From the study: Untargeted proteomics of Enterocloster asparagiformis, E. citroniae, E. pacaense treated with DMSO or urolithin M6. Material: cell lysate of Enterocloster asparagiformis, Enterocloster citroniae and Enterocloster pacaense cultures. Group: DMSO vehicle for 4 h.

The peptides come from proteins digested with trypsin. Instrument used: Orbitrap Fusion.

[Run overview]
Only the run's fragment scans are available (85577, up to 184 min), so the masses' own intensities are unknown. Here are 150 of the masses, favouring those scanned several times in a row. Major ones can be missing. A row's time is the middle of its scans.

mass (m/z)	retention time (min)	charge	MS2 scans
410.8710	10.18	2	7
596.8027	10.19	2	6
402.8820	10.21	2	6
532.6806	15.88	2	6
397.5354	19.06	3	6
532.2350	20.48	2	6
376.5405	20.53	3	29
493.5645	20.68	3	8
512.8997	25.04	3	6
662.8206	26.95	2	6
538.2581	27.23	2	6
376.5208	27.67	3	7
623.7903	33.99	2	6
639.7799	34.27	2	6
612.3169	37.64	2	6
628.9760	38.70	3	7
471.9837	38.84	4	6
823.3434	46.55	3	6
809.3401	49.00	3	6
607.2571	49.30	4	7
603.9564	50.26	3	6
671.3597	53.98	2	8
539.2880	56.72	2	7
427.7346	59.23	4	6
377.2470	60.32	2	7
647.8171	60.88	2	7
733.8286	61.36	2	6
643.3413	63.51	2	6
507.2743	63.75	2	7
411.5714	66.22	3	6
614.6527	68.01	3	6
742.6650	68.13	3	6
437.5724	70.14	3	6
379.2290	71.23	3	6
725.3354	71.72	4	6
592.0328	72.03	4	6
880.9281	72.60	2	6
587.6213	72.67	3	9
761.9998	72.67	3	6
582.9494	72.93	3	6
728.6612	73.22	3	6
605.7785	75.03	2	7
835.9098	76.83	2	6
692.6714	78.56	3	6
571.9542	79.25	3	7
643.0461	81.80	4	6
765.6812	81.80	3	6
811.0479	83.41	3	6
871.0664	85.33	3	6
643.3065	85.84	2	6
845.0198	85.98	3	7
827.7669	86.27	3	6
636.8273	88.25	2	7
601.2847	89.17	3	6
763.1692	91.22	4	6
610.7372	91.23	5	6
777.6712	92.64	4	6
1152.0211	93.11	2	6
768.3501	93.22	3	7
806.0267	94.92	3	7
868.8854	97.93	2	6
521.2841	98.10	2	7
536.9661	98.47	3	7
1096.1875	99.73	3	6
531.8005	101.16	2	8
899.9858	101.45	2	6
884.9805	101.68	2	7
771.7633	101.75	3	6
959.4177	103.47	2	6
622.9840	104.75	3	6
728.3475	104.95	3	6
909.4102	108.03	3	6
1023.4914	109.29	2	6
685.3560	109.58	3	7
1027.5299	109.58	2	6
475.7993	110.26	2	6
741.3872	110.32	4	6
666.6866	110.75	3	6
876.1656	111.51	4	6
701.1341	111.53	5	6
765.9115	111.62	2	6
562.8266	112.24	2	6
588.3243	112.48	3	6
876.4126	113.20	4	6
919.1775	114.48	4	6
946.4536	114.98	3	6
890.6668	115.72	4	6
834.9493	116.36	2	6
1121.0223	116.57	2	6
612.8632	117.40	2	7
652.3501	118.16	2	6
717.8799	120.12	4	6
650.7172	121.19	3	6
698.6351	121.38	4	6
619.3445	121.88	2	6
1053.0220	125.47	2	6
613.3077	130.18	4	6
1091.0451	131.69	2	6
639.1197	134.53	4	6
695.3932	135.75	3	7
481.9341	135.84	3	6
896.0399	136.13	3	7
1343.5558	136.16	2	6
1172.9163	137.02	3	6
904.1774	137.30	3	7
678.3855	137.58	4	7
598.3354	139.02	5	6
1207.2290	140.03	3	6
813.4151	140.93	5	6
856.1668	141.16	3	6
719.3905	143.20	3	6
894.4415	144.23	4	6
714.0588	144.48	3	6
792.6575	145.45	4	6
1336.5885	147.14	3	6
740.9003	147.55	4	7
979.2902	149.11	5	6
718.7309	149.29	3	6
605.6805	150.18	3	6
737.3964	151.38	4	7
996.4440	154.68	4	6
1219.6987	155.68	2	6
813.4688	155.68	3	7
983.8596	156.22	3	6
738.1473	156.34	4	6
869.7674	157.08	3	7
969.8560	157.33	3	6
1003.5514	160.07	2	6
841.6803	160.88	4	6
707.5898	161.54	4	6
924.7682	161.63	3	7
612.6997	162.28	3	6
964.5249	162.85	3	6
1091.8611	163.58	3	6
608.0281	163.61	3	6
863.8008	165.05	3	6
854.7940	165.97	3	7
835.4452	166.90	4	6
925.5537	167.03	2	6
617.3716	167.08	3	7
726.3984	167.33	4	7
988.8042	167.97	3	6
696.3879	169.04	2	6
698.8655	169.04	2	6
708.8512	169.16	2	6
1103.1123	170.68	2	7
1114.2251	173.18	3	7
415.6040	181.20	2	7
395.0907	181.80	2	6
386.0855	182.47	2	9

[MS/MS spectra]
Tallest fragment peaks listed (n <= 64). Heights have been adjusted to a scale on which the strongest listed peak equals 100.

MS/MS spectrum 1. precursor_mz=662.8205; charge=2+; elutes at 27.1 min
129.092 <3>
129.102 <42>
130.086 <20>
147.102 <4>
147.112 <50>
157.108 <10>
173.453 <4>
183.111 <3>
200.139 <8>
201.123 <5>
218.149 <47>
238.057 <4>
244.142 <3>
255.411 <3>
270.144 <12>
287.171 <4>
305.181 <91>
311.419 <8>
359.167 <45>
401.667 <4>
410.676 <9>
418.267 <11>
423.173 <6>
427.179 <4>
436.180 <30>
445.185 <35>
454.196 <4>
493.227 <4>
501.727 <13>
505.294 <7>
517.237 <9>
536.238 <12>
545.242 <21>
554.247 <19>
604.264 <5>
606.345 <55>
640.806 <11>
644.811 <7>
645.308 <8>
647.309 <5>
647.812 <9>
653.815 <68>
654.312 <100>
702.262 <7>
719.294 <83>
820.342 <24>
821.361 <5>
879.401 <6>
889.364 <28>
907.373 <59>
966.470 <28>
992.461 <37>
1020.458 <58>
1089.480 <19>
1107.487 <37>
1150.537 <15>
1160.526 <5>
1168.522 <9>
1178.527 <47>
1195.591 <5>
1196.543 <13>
Explained peaks: 129.102 y1-18 | 130.086 y1-17 | 147.112 y1 | 200.139 y2-18 | 201.123 y2-17 | 218.149 y2 | 244.142 b2 | 287.171 y3-18 | 305.181 y3 | 359.167 b3 | 401.667 b8-18^2 | 410.676 b8^2 | 418.267 y4 | 445.185 b9-18^2 | 454.196 b9^2 | 501.727 b10-18^2 | 505.294 y5 | 517.237 b5 | 545.242 b11-18^2 | 554.247 b11^2 | 604.264 b6 | 606.345 y6 | 653.815 precursor-18^2 | 654.312 precursor-17^2 | 702.262 b7-17 | 719.294 b7 | 820.342 b8 | 889.364 b9-18 | 907.373 b9 | 966.470 y10 | 992.461 a10 | 1020.458 b10 | 1089.480 b11-18 | 1107.487 b11 | 1150.537 a12 | 1160.526 b12-18 | 1168.522 y12 | 1178.527 b12
Possible identities:
1) RSDSASDTSISAK - very high
Source protein: Cell wall-binding repeat protein (CLOSTASPAR_06705, C0DBP8, [Clostridium] asparagiforme)

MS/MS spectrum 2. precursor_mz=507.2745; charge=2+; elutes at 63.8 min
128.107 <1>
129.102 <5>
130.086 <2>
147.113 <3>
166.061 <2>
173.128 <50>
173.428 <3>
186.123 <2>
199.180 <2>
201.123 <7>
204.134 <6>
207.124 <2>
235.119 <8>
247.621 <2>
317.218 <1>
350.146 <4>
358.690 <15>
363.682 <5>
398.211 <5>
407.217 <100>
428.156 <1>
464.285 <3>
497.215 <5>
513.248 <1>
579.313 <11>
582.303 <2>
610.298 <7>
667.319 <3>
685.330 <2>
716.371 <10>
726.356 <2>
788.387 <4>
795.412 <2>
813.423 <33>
Explained peaks: 129.102 y1-18 | 130.086 y1-17 | 147.113 y1 | 173.128 a2 | 186.123 y2-18 | 201.123 b2 | 204.134 y2 | 207.124 internal PH-28 | 235.119 internal PH | 317.218 y3 | 350.146 internal PHD | 358.690 y6^2 | 398.211 y7-18^2 | 407.217 y7^2 | 464.285 y4 | 497.215 internal PHDF | 513.248 internal HDFI | 579.313 y5 | 610.298 internal PHDFI | 667.319 internal PHDFIG | 716.371 y6 | 795.412 y7-18 | 813.423 y7
Possible identities:
1) SIPHDFIGK - very high
Source protein: Small ribosomal subunit protein uS5 (rpsE, A0ABV1D8R3, Enterocloster hominis)

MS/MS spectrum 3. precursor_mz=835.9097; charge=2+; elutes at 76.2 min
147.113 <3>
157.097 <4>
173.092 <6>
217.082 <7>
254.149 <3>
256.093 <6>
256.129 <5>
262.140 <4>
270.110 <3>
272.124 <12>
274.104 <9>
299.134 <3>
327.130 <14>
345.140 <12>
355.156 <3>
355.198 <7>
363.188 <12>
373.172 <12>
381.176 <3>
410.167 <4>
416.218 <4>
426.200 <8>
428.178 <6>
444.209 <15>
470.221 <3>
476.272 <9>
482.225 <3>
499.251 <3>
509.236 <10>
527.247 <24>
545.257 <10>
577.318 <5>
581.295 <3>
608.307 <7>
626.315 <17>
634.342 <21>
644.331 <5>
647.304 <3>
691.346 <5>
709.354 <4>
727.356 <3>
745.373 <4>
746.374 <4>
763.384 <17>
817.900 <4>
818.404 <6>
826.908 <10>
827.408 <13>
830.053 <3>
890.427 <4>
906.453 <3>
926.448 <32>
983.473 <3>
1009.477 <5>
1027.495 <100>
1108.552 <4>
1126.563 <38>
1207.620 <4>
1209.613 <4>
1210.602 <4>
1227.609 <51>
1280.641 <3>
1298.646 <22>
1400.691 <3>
Explained peaks: 147.113 y1 | 157.097 b2 | 173.092 internal TA | 217.082 internal DT | 256.093 internal GDT-18 | 262.140 y2 | 272.124 b3 | 274.104 internal GDT | 345.140 internal GDTA | 363.188 y3 | 373.172 b4 | 416.218 a5 | 426.200 b5-18 | 444.209 b5 | 476.272 y4 | 527.247 b6-18 | 545.257 b6 | 577.318 y5 | 626.315 b7-18 | 634.342 y6 | 644.331 b7 | 691.346 y13-18^2 | 727.356 b8-18 | 745.373 b8 | 763.384 y7 | 826.908 precursor-18^2 | 827.408 precursor-18^2 isotope | 890.427 b9-18 | 926.448 y8 | 1009.477 y9-18 | 1027.495 y9 | 1108.552 y10-18 | 1126.563 y10 | 1227.609 y11 | 1280.641 y12-18 | 1298.646 y12
Possible identities:
1) VGDTATVTYEGTLTDK - very high
Source protein: PBP1b-binding outer membrane lipoprotein LpoB (ABID13_001749, A0ABV2FVR7, Enterocloster citroniae)

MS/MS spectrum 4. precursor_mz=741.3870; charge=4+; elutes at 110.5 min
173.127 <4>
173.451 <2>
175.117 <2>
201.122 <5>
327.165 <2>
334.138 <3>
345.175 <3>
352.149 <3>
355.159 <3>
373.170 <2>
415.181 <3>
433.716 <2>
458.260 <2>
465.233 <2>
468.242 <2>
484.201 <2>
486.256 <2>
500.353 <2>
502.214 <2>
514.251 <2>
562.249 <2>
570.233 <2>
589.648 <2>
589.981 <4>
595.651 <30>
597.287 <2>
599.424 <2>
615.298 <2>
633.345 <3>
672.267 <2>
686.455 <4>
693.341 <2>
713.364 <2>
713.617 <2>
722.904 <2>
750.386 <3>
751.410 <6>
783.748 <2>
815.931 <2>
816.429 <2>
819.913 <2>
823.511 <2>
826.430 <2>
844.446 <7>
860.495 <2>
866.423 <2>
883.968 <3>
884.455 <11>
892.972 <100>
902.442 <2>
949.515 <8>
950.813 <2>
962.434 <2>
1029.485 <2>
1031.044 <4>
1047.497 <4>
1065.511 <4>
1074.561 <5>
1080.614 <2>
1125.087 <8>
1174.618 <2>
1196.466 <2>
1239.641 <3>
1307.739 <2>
Explained peaks: 173.127 a2 | 175.117 y1 | 201.122 b2 | 334.138 internal TSY-18 | 345.175 a4 | 352.149 internal TSY | 355.159 b4-18 | 373.170 b4 | 415.181 internal N[Deamidated]GIE | 458.260 a5 | 465.233 internal TSYI | 468.242 b5-18 | 486.256 b5 | 500.353 y4 | 595.651 y16^3 | 597.287 b6-18 | 599.424 y5 | 615.298 b6 | 633.345 y17^3 | 686.455 y6 | 722.904 y12^2 | 750.386 y20^3 | 751.410 y13^2 | 815.931 y14^2 | 816.429 y14^2 isotope | 823.511 y7 | 826.430 y22^3 | 844.446 y15^2 | 883.968 y16-18^2 | 884.455 y16-17^2 | 892.972 y16^2 | 902.442 b9 | 949.515 y17^2 | 1031.044 y18^2 | 1047.497 b10-18 | 1065.511 b10 | 1074.561 y19^2 | 1080.614 y9 | 1125.087 y20^2 | 1174.618 y21^2 | 1307.739 y11
Possible identities:
1) LSN[Deamidated]GIEVTSYIPGEGHNLQEHSVVLIR - high
Source protein: Small ribosomal subunit protein uS12 (rpsL, A0A3E2VS61, Enterocloster citroniae)

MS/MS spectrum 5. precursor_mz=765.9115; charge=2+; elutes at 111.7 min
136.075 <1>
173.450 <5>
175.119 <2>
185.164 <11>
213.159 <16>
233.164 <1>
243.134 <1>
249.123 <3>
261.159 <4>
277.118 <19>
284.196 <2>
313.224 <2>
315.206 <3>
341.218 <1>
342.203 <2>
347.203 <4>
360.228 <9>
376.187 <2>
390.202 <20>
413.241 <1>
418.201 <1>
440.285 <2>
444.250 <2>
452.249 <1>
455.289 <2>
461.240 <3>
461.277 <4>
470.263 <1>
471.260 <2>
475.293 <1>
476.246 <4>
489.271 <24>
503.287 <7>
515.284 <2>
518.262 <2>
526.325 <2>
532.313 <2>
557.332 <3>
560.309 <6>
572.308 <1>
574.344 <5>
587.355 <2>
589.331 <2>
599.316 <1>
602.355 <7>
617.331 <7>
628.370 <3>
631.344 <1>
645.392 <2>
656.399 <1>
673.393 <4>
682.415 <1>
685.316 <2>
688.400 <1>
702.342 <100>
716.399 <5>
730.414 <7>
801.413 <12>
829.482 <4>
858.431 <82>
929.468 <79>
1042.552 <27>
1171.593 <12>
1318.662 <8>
Explained peaks: 175.119 y1 | 185.164 a2 | 213.159 b2 | 233.164 internal LF-28 | 243.134 internal EI | 249.123 internal FE-28 | 261.159 internal LF | 277.118 internal FE | 341.218 internal IAGV | 347.203 y3 | 360.228 b3 | 390.202 internal LFE | 461.240 internal FEIA | 461.277 a4 | 471.260 b4-18 | 476.246 y4 | 489.271 b4 | 503.287 internal LFEI | 602.355 b5 | 673.393 b6 | 685.316 y6-17 | 702.342 y6 | 730.414 b7 | 801.413 y7 | 829.482 b8 | 858.431 y8 | 929.468 y9 | 1042.552 y10 | 1171.593 y11 | 1318.662 y12
Possible identities:
1) VLFEIAGVPEETAR - very high
Source protein: Large ribosomal subunit protein uL16 (rplP, A0A3E2V8F7, Enterocloster citroniae)

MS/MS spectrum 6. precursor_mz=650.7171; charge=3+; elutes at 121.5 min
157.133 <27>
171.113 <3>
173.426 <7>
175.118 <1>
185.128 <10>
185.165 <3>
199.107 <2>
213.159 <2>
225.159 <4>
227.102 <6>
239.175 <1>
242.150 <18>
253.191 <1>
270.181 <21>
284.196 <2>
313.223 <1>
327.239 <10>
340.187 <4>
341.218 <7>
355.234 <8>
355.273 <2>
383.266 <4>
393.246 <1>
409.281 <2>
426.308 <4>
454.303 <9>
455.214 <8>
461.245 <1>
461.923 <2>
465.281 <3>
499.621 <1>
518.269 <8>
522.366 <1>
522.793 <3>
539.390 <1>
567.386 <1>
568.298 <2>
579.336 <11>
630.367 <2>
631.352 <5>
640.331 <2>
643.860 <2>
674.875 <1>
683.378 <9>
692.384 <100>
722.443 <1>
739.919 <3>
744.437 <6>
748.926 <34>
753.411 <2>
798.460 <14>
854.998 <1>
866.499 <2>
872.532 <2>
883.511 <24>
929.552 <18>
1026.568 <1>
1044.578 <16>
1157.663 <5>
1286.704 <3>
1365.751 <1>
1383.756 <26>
Explained peaks: 157.133 a2 | 171.113 internal IG | 175.118 y1 | 185.128 b2 | 185.165 internal LV-28 | 199.107 internal PE-28 | 213.159 internal LV | 227.102 internal PE | 242.150 b3 | 270.181 internal GLV | 284.196 internal IGL | 327.239 a4 | 340.187 internal IPE | 355.234 b4 | 355.273 internal KLI | 383.266 internal IGLV | 426.308 a5 | 454.303 b5 | 455.214 internal PELN[Deamidated] | 461.245 y4 | 465.281 y9^2 | 518.269 y5 | 522.793 y10^2 | 539.390 a6 | 567.386 b6 | 579.336 y11^2 | 631.352 y6 | 640.331 internal PELN[Deamidated]GK | 643.860 y12^2 | 683.378 y13-18^2 | 692.384 y13^2 | 739.919 y14-18^2 | 744.437 y7 | 748.926 y14^2 | 798.460 y15^2 | 854.998 y16^2 | 872.532 y8 | 883.511 y17^2 | 929.552 y9 | 1026.568 y10-18 | 1044.578 y10 | 1157.663 y11 | 1286.704 y12 | 1365.751 y13-18 | 1383.756 y13
Possible identities:
1) AIGLVIPELN[Deamidated]GKLIGSAQR - very high
Source protein: Glyceraldehyde-3-phosphate dehydrogenase (gap, A0ABV1D812, Enterocloster hominis)

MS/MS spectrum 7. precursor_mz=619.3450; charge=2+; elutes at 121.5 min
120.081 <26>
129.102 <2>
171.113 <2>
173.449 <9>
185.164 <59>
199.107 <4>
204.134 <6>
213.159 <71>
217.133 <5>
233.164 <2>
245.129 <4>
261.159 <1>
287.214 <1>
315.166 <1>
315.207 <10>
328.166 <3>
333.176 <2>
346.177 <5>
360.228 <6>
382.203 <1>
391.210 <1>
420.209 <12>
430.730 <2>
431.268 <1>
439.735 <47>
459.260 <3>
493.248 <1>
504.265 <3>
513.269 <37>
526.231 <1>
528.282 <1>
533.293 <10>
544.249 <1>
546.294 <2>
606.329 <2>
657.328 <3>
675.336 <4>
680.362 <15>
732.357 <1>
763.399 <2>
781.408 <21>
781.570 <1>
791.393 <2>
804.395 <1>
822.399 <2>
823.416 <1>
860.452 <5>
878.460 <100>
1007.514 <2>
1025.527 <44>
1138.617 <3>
Explained peaks: 120.081 immonium F | 129.102 y1-18 | 171.113 internal PT-28 | 185.164 a2 | 199.107 internal PT | 204.134 y2 | 213.159 b2 | 217.133 internal FP-28 | 233.164 internal LF-28 | 245.129 internal FP | 261.159 internal LF | 315.166 y3-18 | 328.166 internal FPT-18 | 333.176 y3 | 346.177 internal FPT | 360.228 b3 | 382.203 y7-18^2 | 391.210 y7^2 | 420.209 y4 | 430.730 y8-18^2 | 439.735 y8^2 | 459.260 internal LFPT | 493.248 internal FPTF | 504.265 y9-18^2 | 513.269 y9^2 | 533.293 y5 | 546.294 internal PTFLS | 675.336 internal PTFLSE | 680.362 y6 | 763.399 y7-18 | 781.408 y7 | 860.452 y8-18 | 878.460 y8 | 1007.514 y9-18 | 1025.527 y9 | 1138.617 y10
Possible identities:
1) VLFPTFLSEGK - very high
Source protein: Tryptophanase (ABID13_005285, A0A3E2VBV3, Enterocloster citroniae)

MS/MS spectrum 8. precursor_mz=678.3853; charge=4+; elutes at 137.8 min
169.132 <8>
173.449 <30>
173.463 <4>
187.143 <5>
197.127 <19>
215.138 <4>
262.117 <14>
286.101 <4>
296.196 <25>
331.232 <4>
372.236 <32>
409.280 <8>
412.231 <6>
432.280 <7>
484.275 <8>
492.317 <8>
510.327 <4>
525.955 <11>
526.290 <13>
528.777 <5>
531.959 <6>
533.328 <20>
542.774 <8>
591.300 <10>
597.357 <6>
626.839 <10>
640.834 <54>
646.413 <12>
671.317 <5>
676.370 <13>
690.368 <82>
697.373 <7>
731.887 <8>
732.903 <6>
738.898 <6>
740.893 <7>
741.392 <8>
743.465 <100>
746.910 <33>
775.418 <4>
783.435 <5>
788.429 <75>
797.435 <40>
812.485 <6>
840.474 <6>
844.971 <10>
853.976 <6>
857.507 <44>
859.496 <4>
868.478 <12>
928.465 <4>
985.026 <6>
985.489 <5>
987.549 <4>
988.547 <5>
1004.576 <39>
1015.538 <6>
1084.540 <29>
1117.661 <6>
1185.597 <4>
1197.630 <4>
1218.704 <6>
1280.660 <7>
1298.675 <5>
Explained peaks: 169.132 internal VP-28 | 187.143 internal IT-28 | 197.127 internal VP | 215.138 internal IT | 262.117 internal FN | 296.196 internal VPV | 331.232 y3 | 372.236 y7^2 | 409.280 internal PVVI | 432.280 y4 | 484.275 internal PLTTA | 510.327 internal PVVIT | 531.959 b15^3 | 533.328 y5 | 542.774 b10^2 | 591.300 b11^2 | 597.357 internal PLTTAI | 640.834 b12^2 | 646.413 y6 | 671.317 b6 | 690.368 b13^2 | 743.465 y7 | 746.910 b14^2 | 788.429 b15-18^2 | 797.435 b15^2 | 840.474 y8-17 | 844.971 b16-18^2 | 853.976 b16^2 | 857.507 y8 | 987.549 y9-17 | 988.547 y9-17 isotope | 1004.576 y9 | 1084.540 b10 | 1117.661 y10 | 1218.704 y11 | 1280.660 b12
Possible identities:
1) GVVDHYKGEVPVVITIFNPLTTAIK - very high
Source protein: Uroporphyrinogen decarboxylase (ABID13_002836, A0A3E2VSA2, Enterocloster citroniae)

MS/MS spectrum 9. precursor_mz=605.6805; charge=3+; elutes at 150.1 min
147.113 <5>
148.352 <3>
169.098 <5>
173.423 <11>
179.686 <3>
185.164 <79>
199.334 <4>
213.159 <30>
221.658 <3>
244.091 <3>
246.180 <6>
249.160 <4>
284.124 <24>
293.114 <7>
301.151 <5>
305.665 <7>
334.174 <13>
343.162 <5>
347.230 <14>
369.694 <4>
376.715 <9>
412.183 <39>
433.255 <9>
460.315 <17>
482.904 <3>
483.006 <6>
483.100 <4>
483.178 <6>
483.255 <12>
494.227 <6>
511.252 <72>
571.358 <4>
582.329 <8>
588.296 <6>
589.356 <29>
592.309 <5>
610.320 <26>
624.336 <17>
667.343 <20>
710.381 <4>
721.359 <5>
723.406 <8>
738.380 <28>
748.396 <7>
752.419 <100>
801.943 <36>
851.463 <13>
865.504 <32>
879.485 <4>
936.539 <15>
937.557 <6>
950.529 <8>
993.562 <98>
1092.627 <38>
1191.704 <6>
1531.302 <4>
Explained peaks: 147.113 y1 | 169.098 internal PA | 185.164 a2 | 213.159 b2 | 221.658 y4-18^2 | 244.091 internal DQ | 246.180 y2 | 284.124 internal PAD | 293.114 internal YE | 343.162 internal DQV | 347.230 y3 | 376.715 y6^2 | 412.183 internal PADQ | 433.255 y7^2 | 460.315 y4 | 511.252 internal PADQV | 589.356 y5 | 610.320 internal PADQVV | 624.336 b6 | 723.406 b7 | 752.419 y6 | 801.943 y15^2 | 851.463 y16^2 | 865.504 y7 | 879.485 b9 | 936.539 y8 | 950.529 b10 | 993.562 y9 | 1092.627 y10 | 1191.704 y11
Possible identities:
1) LVPADQVVGALYELTVK - very high
Source protein: DUF5105 domain-containing protein (WMQ36_17705, A0ABV1D9X3, Enterocloster hominis)

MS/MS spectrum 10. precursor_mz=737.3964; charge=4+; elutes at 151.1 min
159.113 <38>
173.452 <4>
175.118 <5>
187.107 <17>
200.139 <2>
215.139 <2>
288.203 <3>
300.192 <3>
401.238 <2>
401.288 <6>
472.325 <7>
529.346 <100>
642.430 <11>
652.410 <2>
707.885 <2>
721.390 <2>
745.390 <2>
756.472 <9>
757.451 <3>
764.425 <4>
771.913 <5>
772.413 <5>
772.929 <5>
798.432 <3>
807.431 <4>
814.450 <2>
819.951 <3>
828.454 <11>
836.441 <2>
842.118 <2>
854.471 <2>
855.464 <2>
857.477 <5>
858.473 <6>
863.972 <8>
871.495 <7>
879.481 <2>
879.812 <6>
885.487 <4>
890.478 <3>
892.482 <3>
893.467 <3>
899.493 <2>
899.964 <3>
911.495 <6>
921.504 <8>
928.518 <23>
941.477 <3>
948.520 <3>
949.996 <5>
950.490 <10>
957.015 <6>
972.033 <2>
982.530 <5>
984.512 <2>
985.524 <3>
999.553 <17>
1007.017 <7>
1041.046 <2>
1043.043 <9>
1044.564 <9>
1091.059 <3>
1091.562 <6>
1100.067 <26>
Explained peaks: 159.113 a2 | 175.118 y1 | 187.107 b2 | 215.139 internal IT | 288.203 y2 | 300.192 b3 | 401.238 b4 | 401.288 y3 | 472.325 y4 | 529.346 y5 | 642.430 y6 | 756.472 y7 | 854.471 y8-17 | 871.495 y8 | 890.478 y17-17^2 | 911.495 y9-17 | 928.518 y9 | 982.530 y10-17 | 999.553 y10
Possible identities:
1) SVITGIEM[Oxidation]FRKLLDEAQAGDNIGALLR - very high
Source protein: Elongation factor Tu (tuf, A0A3E2VS70, Enterocloster citroniae)

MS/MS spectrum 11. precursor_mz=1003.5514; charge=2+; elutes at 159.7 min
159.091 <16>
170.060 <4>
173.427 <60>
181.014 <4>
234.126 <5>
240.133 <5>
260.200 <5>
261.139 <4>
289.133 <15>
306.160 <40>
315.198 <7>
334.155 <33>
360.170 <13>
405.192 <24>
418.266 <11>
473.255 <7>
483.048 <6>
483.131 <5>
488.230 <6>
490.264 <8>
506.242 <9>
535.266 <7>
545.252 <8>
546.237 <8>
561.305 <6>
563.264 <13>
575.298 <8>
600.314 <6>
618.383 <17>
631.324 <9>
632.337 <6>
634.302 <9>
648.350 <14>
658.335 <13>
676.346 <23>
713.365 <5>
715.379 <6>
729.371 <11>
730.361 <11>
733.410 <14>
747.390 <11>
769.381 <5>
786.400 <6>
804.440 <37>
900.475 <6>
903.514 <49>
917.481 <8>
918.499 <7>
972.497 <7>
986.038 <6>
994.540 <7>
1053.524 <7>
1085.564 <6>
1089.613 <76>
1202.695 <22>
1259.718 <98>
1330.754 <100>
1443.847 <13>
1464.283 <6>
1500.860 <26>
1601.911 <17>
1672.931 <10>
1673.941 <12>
Explained peaks: 159.091 immonium W | 260.200 y2 | 306.160 a2 | 334.155 b2 | 405.192 b3 | 418.266 y4 | 488.230 b4-18 | 506.242 b4 | 535.266 a5 | 545.252 b5-18 | 563.264 b5 | 618.383 y6 | 648.350 a6 | 658.335 b6-18 | 676.346 b6 | 729.371 b7-18 | 733.410 y7 | 747.390 b7 | 786.400 b8-18 | 804.440 y8 | 903.514 y9 | 917.481 b9 | 994.540 precursor-18^2 | 1085.564 b11-18 | 1089.613 y11 | 1202.695 y12 | 1259.718 y13 | 1330.754 y14 | 1443.847 y15 | 1500.860 y16 | 1601.911 y17 | 1672.931 y18 | 1673.941 y18 isotope
Possible identities:
1) WFATGIAGLSVVADSLSAIK - very high
Source protein: Formate acetyltransferase (pflB, A0AA41K558, Enterocloster citroniae)

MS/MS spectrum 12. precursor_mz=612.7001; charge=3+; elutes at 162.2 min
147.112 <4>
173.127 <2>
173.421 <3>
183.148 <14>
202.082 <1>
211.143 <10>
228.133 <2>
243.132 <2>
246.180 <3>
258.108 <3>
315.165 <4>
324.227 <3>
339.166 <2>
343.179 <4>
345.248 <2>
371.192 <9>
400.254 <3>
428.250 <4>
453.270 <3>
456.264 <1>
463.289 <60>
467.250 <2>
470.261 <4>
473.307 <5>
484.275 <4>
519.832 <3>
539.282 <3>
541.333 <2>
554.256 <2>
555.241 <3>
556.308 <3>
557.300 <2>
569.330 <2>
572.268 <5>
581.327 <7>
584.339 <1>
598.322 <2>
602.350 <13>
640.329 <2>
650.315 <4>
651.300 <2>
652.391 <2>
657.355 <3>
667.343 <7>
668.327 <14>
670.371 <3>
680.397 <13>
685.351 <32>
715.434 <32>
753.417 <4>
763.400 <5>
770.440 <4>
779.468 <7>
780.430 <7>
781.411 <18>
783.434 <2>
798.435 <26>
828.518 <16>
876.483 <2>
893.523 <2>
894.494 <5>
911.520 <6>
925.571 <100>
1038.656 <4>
Explained peaks: 147.112 y1 | 173.127 y3^2 | 183.148 internal LP-28 | 202.082 internal SN | 211.143 internal LP | 228.133 internal NI | 243.132 internal EL | 246.180 y2 | 258.108 internal QE | 315.165 b3 | 324.227 internal LLP | 345.248 y3 | 371.192 internal IQE | 400.254 a4 | 428.250 b4 | 453.270 internal ELLP | 463.289 y8^2 | 470.261 internal LEQV | 473.307 y4 | 484.275 internal IQEL | 519.832 y9^2 | 539.282 b5-17 | 556.308 b5 | 581.327 internal PLLEQ | 584.339 y5-18 | 602.350 y5 | 657.355 a6 | 667.343 b6-18 | 668.327 b6-17 | 680.397 internal PLLEQV | 685.351 b6 | 715.434 y6 | 770.440 a7 | 780.430 b7-18 | 781.411 b7-17 | 798.435 b7 | 828.518 y7 | 894.494 b8-17 | 911.520 b8 | 925.571 y8 | 1038.656 y9
Possible identities:
1) ISNIQELLPLLEQVVK - very high
Source protein: a variant or close relative of Chaperonin GroEL (groL, A0A3E2VRF1, Enterocloster citroniae)

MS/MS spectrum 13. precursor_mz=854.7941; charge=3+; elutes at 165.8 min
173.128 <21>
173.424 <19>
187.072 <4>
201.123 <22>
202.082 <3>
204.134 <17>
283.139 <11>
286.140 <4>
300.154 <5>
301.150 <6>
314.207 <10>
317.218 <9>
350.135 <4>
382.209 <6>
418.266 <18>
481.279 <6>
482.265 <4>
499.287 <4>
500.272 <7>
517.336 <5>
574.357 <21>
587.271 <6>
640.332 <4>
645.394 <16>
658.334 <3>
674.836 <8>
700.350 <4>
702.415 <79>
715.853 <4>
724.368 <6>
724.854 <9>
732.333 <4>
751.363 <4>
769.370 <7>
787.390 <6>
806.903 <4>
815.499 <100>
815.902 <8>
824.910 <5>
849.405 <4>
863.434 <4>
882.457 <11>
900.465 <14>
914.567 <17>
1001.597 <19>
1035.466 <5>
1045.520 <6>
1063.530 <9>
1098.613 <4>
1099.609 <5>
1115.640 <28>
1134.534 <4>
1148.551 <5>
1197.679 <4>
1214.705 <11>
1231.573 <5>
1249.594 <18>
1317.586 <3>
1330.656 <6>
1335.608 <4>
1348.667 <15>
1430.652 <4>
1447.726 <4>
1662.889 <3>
Explained peaks: 173.128 a2 | 187.072 internal GE | 201.123 b2 | 202.082 internal NS | 204.134 y2 | 283.139 internal VNS-18 | 286.140 internal GEV | 300.154 internal IGE | 301.150 internal VNS | 314.207 b3 | 317.218 y3 | 350.135 internal YGE | 418.266 y4 | 482.265 b5-18 | 500.272 b5 | 517.336 y5 | 574.357 y6 | 640.332 b7-18 | 645.394 y7 | 658.334 b7 | 702.415 y8 | 769.370 b8-18 | 787.390 b8 | 815.499 y9 | 882.457 b9-18 | 900.465 b9 | 914.567 y10 | 1001.597 y11 | 1045.520 b10-18 | 1063.530 b10 | 1098.613 y12-17 | 1099.609 y12-17 isotope | 1115.640 y12 | 1197.679 y13-17 | 1214.705 y13 | 1231.573 b12-18 | 1249.594 b12 | 1330.656 b13-18 | 1348.667 b13 | 1447.726 b14 | 1662.889 y17
Possible identities:
1) SIIGEGTEIYGEVVNSVIGAGVTIGK - very high
Source protein: Glucose-1-phosphate adenylyltransferase (glgC, A0A3E2VRS8, Enterocloster citroniae)

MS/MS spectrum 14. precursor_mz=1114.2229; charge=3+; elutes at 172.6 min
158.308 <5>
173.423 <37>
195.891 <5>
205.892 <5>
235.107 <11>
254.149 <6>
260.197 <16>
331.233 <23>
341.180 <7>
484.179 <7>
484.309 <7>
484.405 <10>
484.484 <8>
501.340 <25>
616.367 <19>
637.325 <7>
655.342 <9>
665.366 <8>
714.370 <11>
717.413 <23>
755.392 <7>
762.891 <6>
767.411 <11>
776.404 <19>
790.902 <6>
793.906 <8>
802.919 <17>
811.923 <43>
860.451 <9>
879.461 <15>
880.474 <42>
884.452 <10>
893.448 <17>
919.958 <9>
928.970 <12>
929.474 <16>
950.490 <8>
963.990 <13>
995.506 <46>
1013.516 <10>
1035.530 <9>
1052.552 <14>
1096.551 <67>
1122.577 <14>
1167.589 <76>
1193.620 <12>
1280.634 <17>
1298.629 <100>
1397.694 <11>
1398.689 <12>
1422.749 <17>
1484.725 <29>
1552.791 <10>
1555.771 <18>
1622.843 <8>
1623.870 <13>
Explained peaks: 235.107 internal AY | 254.149 b3-18 | 260.197 y2 | 331.233 y3 | 341.180 b4-18 | 484.309 y5-17 | 501.340 y5 | 616.367 y6 | 655.342 b14^2 | 717.413 y7 | 776.404 b16^2 | 802.919 b17-18^2 | 811.923 b17^2 | 880.474 y8 | 884.452 b18-18^2 | 893.448 b18^2 | 919.958 b19-18^2 | 928.970 b19^2 | 929.474 b19^2 isotope | 995.506 y9 | 1096.551 y10 | 1167.589 y11 | 1280.634 y12-18 | 1298.629 y12 | 1397.694 y13 | 1398.689 y13 isotope | 1422.749 b15 | 1484.725 y14 | 1555.771 y15 | 1622.843 b17
Possible identities:
1) GLTSASGVDVLTHALEAYASVMATDYTDGLALK - very high
Source protein: Aldehyde-alcohol dehydrogenase (adhE, A0ABV1D561, Enterocloster hominis)

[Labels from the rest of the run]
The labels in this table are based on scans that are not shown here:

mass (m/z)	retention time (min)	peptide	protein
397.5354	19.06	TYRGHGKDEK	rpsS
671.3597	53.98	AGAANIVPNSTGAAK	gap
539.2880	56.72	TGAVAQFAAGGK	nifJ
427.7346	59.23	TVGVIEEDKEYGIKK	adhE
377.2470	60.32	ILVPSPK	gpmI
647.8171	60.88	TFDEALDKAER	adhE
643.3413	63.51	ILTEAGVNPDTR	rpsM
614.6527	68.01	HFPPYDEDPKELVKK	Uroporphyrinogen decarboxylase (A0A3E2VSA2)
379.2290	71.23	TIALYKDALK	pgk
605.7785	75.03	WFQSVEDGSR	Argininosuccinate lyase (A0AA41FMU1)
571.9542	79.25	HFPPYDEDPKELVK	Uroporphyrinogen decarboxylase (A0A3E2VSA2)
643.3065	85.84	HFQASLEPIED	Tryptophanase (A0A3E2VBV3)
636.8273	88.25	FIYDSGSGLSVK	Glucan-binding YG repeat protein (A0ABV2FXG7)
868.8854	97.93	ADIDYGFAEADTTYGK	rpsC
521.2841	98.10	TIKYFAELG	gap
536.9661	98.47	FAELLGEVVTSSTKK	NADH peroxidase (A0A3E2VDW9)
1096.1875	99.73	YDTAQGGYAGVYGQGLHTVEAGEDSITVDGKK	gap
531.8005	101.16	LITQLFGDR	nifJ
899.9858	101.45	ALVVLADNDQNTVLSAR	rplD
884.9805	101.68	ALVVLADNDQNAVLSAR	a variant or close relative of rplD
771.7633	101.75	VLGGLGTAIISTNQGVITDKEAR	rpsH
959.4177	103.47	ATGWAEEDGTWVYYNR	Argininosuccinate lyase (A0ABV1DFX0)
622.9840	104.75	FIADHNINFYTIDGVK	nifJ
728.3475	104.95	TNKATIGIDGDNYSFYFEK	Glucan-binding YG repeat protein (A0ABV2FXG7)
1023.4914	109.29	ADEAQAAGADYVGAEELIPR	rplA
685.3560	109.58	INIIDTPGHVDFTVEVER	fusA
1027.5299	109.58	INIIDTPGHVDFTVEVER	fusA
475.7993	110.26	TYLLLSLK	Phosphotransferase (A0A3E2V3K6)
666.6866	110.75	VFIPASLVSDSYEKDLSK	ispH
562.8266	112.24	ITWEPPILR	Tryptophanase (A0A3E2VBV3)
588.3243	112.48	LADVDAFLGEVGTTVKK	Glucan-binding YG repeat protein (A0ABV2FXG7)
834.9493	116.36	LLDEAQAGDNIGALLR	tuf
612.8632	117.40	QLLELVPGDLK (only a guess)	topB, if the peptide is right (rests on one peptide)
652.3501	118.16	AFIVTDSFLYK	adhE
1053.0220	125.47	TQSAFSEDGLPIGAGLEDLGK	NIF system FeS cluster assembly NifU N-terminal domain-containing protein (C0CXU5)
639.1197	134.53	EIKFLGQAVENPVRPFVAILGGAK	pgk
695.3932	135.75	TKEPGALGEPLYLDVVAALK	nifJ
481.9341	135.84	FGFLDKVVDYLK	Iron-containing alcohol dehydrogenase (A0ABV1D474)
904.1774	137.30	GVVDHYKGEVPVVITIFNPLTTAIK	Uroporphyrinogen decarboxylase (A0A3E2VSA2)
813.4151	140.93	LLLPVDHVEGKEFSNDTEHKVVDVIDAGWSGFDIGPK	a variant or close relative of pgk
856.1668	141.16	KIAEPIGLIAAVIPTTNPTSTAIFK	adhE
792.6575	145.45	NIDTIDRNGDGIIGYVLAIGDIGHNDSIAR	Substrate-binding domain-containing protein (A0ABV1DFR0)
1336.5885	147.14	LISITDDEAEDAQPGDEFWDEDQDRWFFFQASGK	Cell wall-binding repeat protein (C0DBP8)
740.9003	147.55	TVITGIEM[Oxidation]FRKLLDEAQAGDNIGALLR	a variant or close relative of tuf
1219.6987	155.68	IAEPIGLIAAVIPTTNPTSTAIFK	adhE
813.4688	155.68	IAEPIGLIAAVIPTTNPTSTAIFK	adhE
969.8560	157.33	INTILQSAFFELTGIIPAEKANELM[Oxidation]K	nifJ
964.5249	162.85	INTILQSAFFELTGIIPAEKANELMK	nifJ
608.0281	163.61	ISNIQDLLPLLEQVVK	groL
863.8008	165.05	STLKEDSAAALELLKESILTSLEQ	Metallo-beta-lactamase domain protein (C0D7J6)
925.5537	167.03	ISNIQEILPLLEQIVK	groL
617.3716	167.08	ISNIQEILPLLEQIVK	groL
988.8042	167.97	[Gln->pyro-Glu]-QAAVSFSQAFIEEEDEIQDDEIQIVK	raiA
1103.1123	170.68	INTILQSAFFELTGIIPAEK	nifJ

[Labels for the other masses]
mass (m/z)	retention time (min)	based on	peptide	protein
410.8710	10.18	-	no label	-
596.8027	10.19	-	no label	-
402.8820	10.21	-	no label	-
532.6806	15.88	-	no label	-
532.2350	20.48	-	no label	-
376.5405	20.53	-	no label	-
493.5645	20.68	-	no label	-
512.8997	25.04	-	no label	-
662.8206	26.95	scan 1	RSDSASDTSISAK	Cell wall-binding repeat protein (C0DBP8)
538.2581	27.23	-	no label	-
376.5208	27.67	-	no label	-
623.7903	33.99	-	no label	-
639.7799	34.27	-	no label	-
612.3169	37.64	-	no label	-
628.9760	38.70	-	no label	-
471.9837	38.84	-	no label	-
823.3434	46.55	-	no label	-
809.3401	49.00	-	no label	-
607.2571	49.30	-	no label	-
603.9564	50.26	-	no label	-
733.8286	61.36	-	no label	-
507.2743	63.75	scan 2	SIPHDFIGK	rpsE
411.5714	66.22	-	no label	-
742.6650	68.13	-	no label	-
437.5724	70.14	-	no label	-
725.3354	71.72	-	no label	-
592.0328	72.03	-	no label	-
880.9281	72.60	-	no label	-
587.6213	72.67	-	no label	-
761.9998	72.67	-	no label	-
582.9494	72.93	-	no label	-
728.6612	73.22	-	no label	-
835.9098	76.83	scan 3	VGDTATVTYEGTLTDK	PBP1b-binding outer membrane lipoprotein LpoB (A0ABV2FVR7)
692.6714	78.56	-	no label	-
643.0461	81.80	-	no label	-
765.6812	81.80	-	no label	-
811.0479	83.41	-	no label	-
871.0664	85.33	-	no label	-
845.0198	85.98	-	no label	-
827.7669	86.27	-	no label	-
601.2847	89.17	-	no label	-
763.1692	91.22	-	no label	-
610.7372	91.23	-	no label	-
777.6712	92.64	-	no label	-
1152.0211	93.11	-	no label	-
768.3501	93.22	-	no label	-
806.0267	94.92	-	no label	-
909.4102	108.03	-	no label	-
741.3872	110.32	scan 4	LSN[Deamidated]GIEVTSYIPGEGHNLQEHSVVLIR	rpsL
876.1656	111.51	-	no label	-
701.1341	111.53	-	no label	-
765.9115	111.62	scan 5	VLFEIAGVPEETAR	rplP
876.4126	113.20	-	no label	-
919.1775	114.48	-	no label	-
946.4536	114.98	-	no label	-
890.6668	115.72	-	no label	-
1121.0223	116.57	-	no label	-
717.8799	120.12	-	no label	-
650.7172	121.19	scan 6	AIGLVIPELN[Deamidated]GKLIGSAQR	gap
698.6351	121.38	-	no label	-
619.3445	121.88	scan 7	VLFPTFLSEGK	Tryptophanase (A0A3E2VBV3)
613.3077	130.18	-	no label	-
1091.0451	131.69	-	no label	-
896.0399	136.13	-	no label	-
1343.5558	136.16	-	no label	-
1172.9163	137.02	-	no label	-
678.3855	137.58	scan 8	GVVDHYKGEVPVVITIFNPLTTAIK	Uroporphyrinogen decarboxylase (A0A3E2VSA2)
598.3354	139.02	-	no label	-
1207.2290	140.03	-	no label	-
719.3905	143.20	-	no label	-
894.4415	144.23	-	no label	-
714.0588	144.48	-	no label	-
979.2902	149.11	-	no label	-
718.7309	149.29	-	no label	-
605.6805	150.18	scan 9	LVPADQVVGALYELTVK	DUF5105 domain-containing protein (A0ABV1D9X3)
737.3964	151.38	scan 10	SVITGIEM[Oxidation]FRKLLDEAQAGDNIGALLR	tuf
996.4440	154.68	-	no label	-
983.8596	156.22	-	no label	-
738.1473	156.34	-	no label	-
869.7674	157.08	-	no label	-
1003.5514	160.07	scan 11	WFATGIAGLSVVADSLSAIK	pflB
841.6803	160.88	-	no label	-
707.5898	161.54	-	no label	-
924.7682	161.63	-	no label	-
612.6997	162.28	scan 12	ISNIQELLPLLEQVVK	a variant or close relative of groL
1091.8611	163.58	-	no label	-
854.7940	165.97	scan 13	SIIGEGTEIYGEVVNSVIGAGVTIGK	glgC
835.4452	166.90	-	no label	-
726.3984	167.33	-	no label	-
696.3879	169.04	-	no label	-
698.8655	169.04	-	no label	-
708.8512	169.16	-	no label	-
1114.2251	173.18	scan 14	GLTSASGVDVLTHALEAYASVMATDYTDGLALK	adhE
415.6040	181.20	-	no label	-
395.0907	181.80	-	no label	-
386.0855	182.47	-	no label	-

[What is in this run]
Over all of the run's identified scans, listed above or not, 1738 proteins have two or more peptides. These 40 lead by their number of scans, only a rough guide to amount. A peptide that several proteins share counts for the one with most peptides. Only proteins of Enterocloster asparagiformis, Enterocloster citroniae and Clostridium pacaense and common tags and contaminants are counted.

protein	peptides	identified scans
Glucan-binding YG repeat protein (ABID13_002364, A0ABV2FXG7, Enterocloster citroniae)	75	780
Pyruvate:ferredoxin oxidoreductase (nifJ, A0A3E2VL12, Enterocloster citroniae)	119	644
Aldehyde-alcohol dehydrogenase (adhE, A0ABV1D561, Enterocloster hominis)	104	586
Chaperonin GroEL (groL, A0A3E2VRF1, Enterocloster citroniae)	60	497
Pyruvate, phosphate dikinase (ppdK, A0A3E2VQK9, Enterocloster citroniae)	79	492
Cell wall-binding repeat protein (CLOSTASPAR_06705, C0DBP8, [Clostridium] asparagiforme)	64	470
Elongation factor Tu (tuf, A0A3E2VS70, Enterocloster citroniae)	48	459
Phosphoenolpyruvate carboxykinase (ATP) (pckA, A0A3E2VHP9, Enterocloster citroniae)	47	283
Phosphoglycerate kinase (pgk, A0AA41K8E6, Enterocloster citroniae)	63	281
Glyceraldehyde-3-phosphate dehydrogenase (gap, A0ABV1D812, Enterocloster hominis)	37	254
Uroporphyrinogen decarboxylase (ABID13_002836, A0A3E2VSA2, Enterocloster citroniae)	38	217
NADH peroxidase (ABID13_001869, A0A3E2VDW9, Enterocloster citroniae)	28	200
Pyruvate:ferredoxin (Flavodoxin) oxidoreductase (nifJ, A0ABV1D9L2, Enterocloster hominis)	37	198
Tryptophanase (ABID13_005285, A0A3E2VBV3, Enterocloster citroniae)	43	173
Elongation factor G (ABID13_001107, A0A3E2VL23, Enterocloster citroniae)	57	162
Chaperone protein DnaK (dnaK, A0A3E2VLI7, Enterocloster citroniae)	54	159
Elongation factor G (fusA, A0A3E2VS62, Enterocloster citroniae)	48	157
Glyoxylate carboligase (ABID13_002831, A0AA41K554, Enterocloster citroniae)	42	154
Chaperonin GroEL (groL, C0CXN0, [Clostridium] asparagiforme)	27	144
4-hydroxy-3-methylbut-2-enyl diphosphate reductase (ispH, A0A3E2VFB0, Enterocloster citroniae)	28	141
Pyruvate synthase (nifJ, C0D1Y1, [Clostridium] asparagiforme)	34	136
DNA-directed RNA polymerase subunit beta' (rpoC, A0AA41K4W1, Enterocloster citroniae)	62	134
DNA-directed RNA polymerase subunit beta (rpoB, A0ABV1DAL2, Enterocloster hominis)	64	131
Class II fructose-1,6-bisphosphate aldolase (fba, A0A3E2VSQ5, Enterocloster citroniae)	32	129
Glutamate dehydrogenase (ABID13_005335, A0A3E2V723, Enterocloster citroniae)	42	127
D-galactose/methyl-galactoside binding periplasmic protein MglB (ABID13_000051, A0A3E2VFC3, Enterocloster citroniae)	34	127
D-galactose/methyl-galactoside binding periplasmic protein MglB (CLOSTASPAR_03035, C0D198, [Clostridium] asparagiforme)	18	121
GGGtGRT protein (ABID13_005588, A0A3E2V281, Enterocloster citroniae)	30	117
Phosphoenolpyruvate carboxykinase (ATP) (pckA, C0D045, [Clostridium] asparagiforme)	21	113
Small ribosomal subunit protein uS5 (rpsE, A0ABV1D8R3, Enterocloster hominis)	22	111
Aldehyde-alcohol dehydrogenase (CLOSTASPAR_00305, C0CTK7, [Clostridium] asparagiforme)	34	108
Large ribosomal subunit protein uL1 (rplA, A0A3E2V0V4, Enterocloster citroniae)	27	108
Iron-containing alcohol dehydrogenase (WMQ36_09375, A0ABV1D474, Enterocloster hominis)	26	103
Argininosuccinate lyase (GPL26_29645, A0AA41FMU1, Enterocloster citroniae)	16	103
Pyruvate, phosphate dikinase (ppdK, C0CX47, [Clostridium] asparagiforme)	22	102
Elongation factor Ts (tsf, A0A3E2VHR4, Enterocloster citroniae)	41	101
Flavorubredoxin (ABID13_000168, A0A3E2VFB8, Enterocloster citroniae)	32	101
Phosphotransferase (ABID13_002155, A0A3E2V3K6, Enterocloster citroniae)	23	99
Phosphoglucomutase (ABID13_002388, A0A3E2VC02, Enterocloster citroniae)	44	97
Large ribosomal subunit protein bL27 (rpmA, A0A3E2VHM0, Enterocloster citroniae)	16	96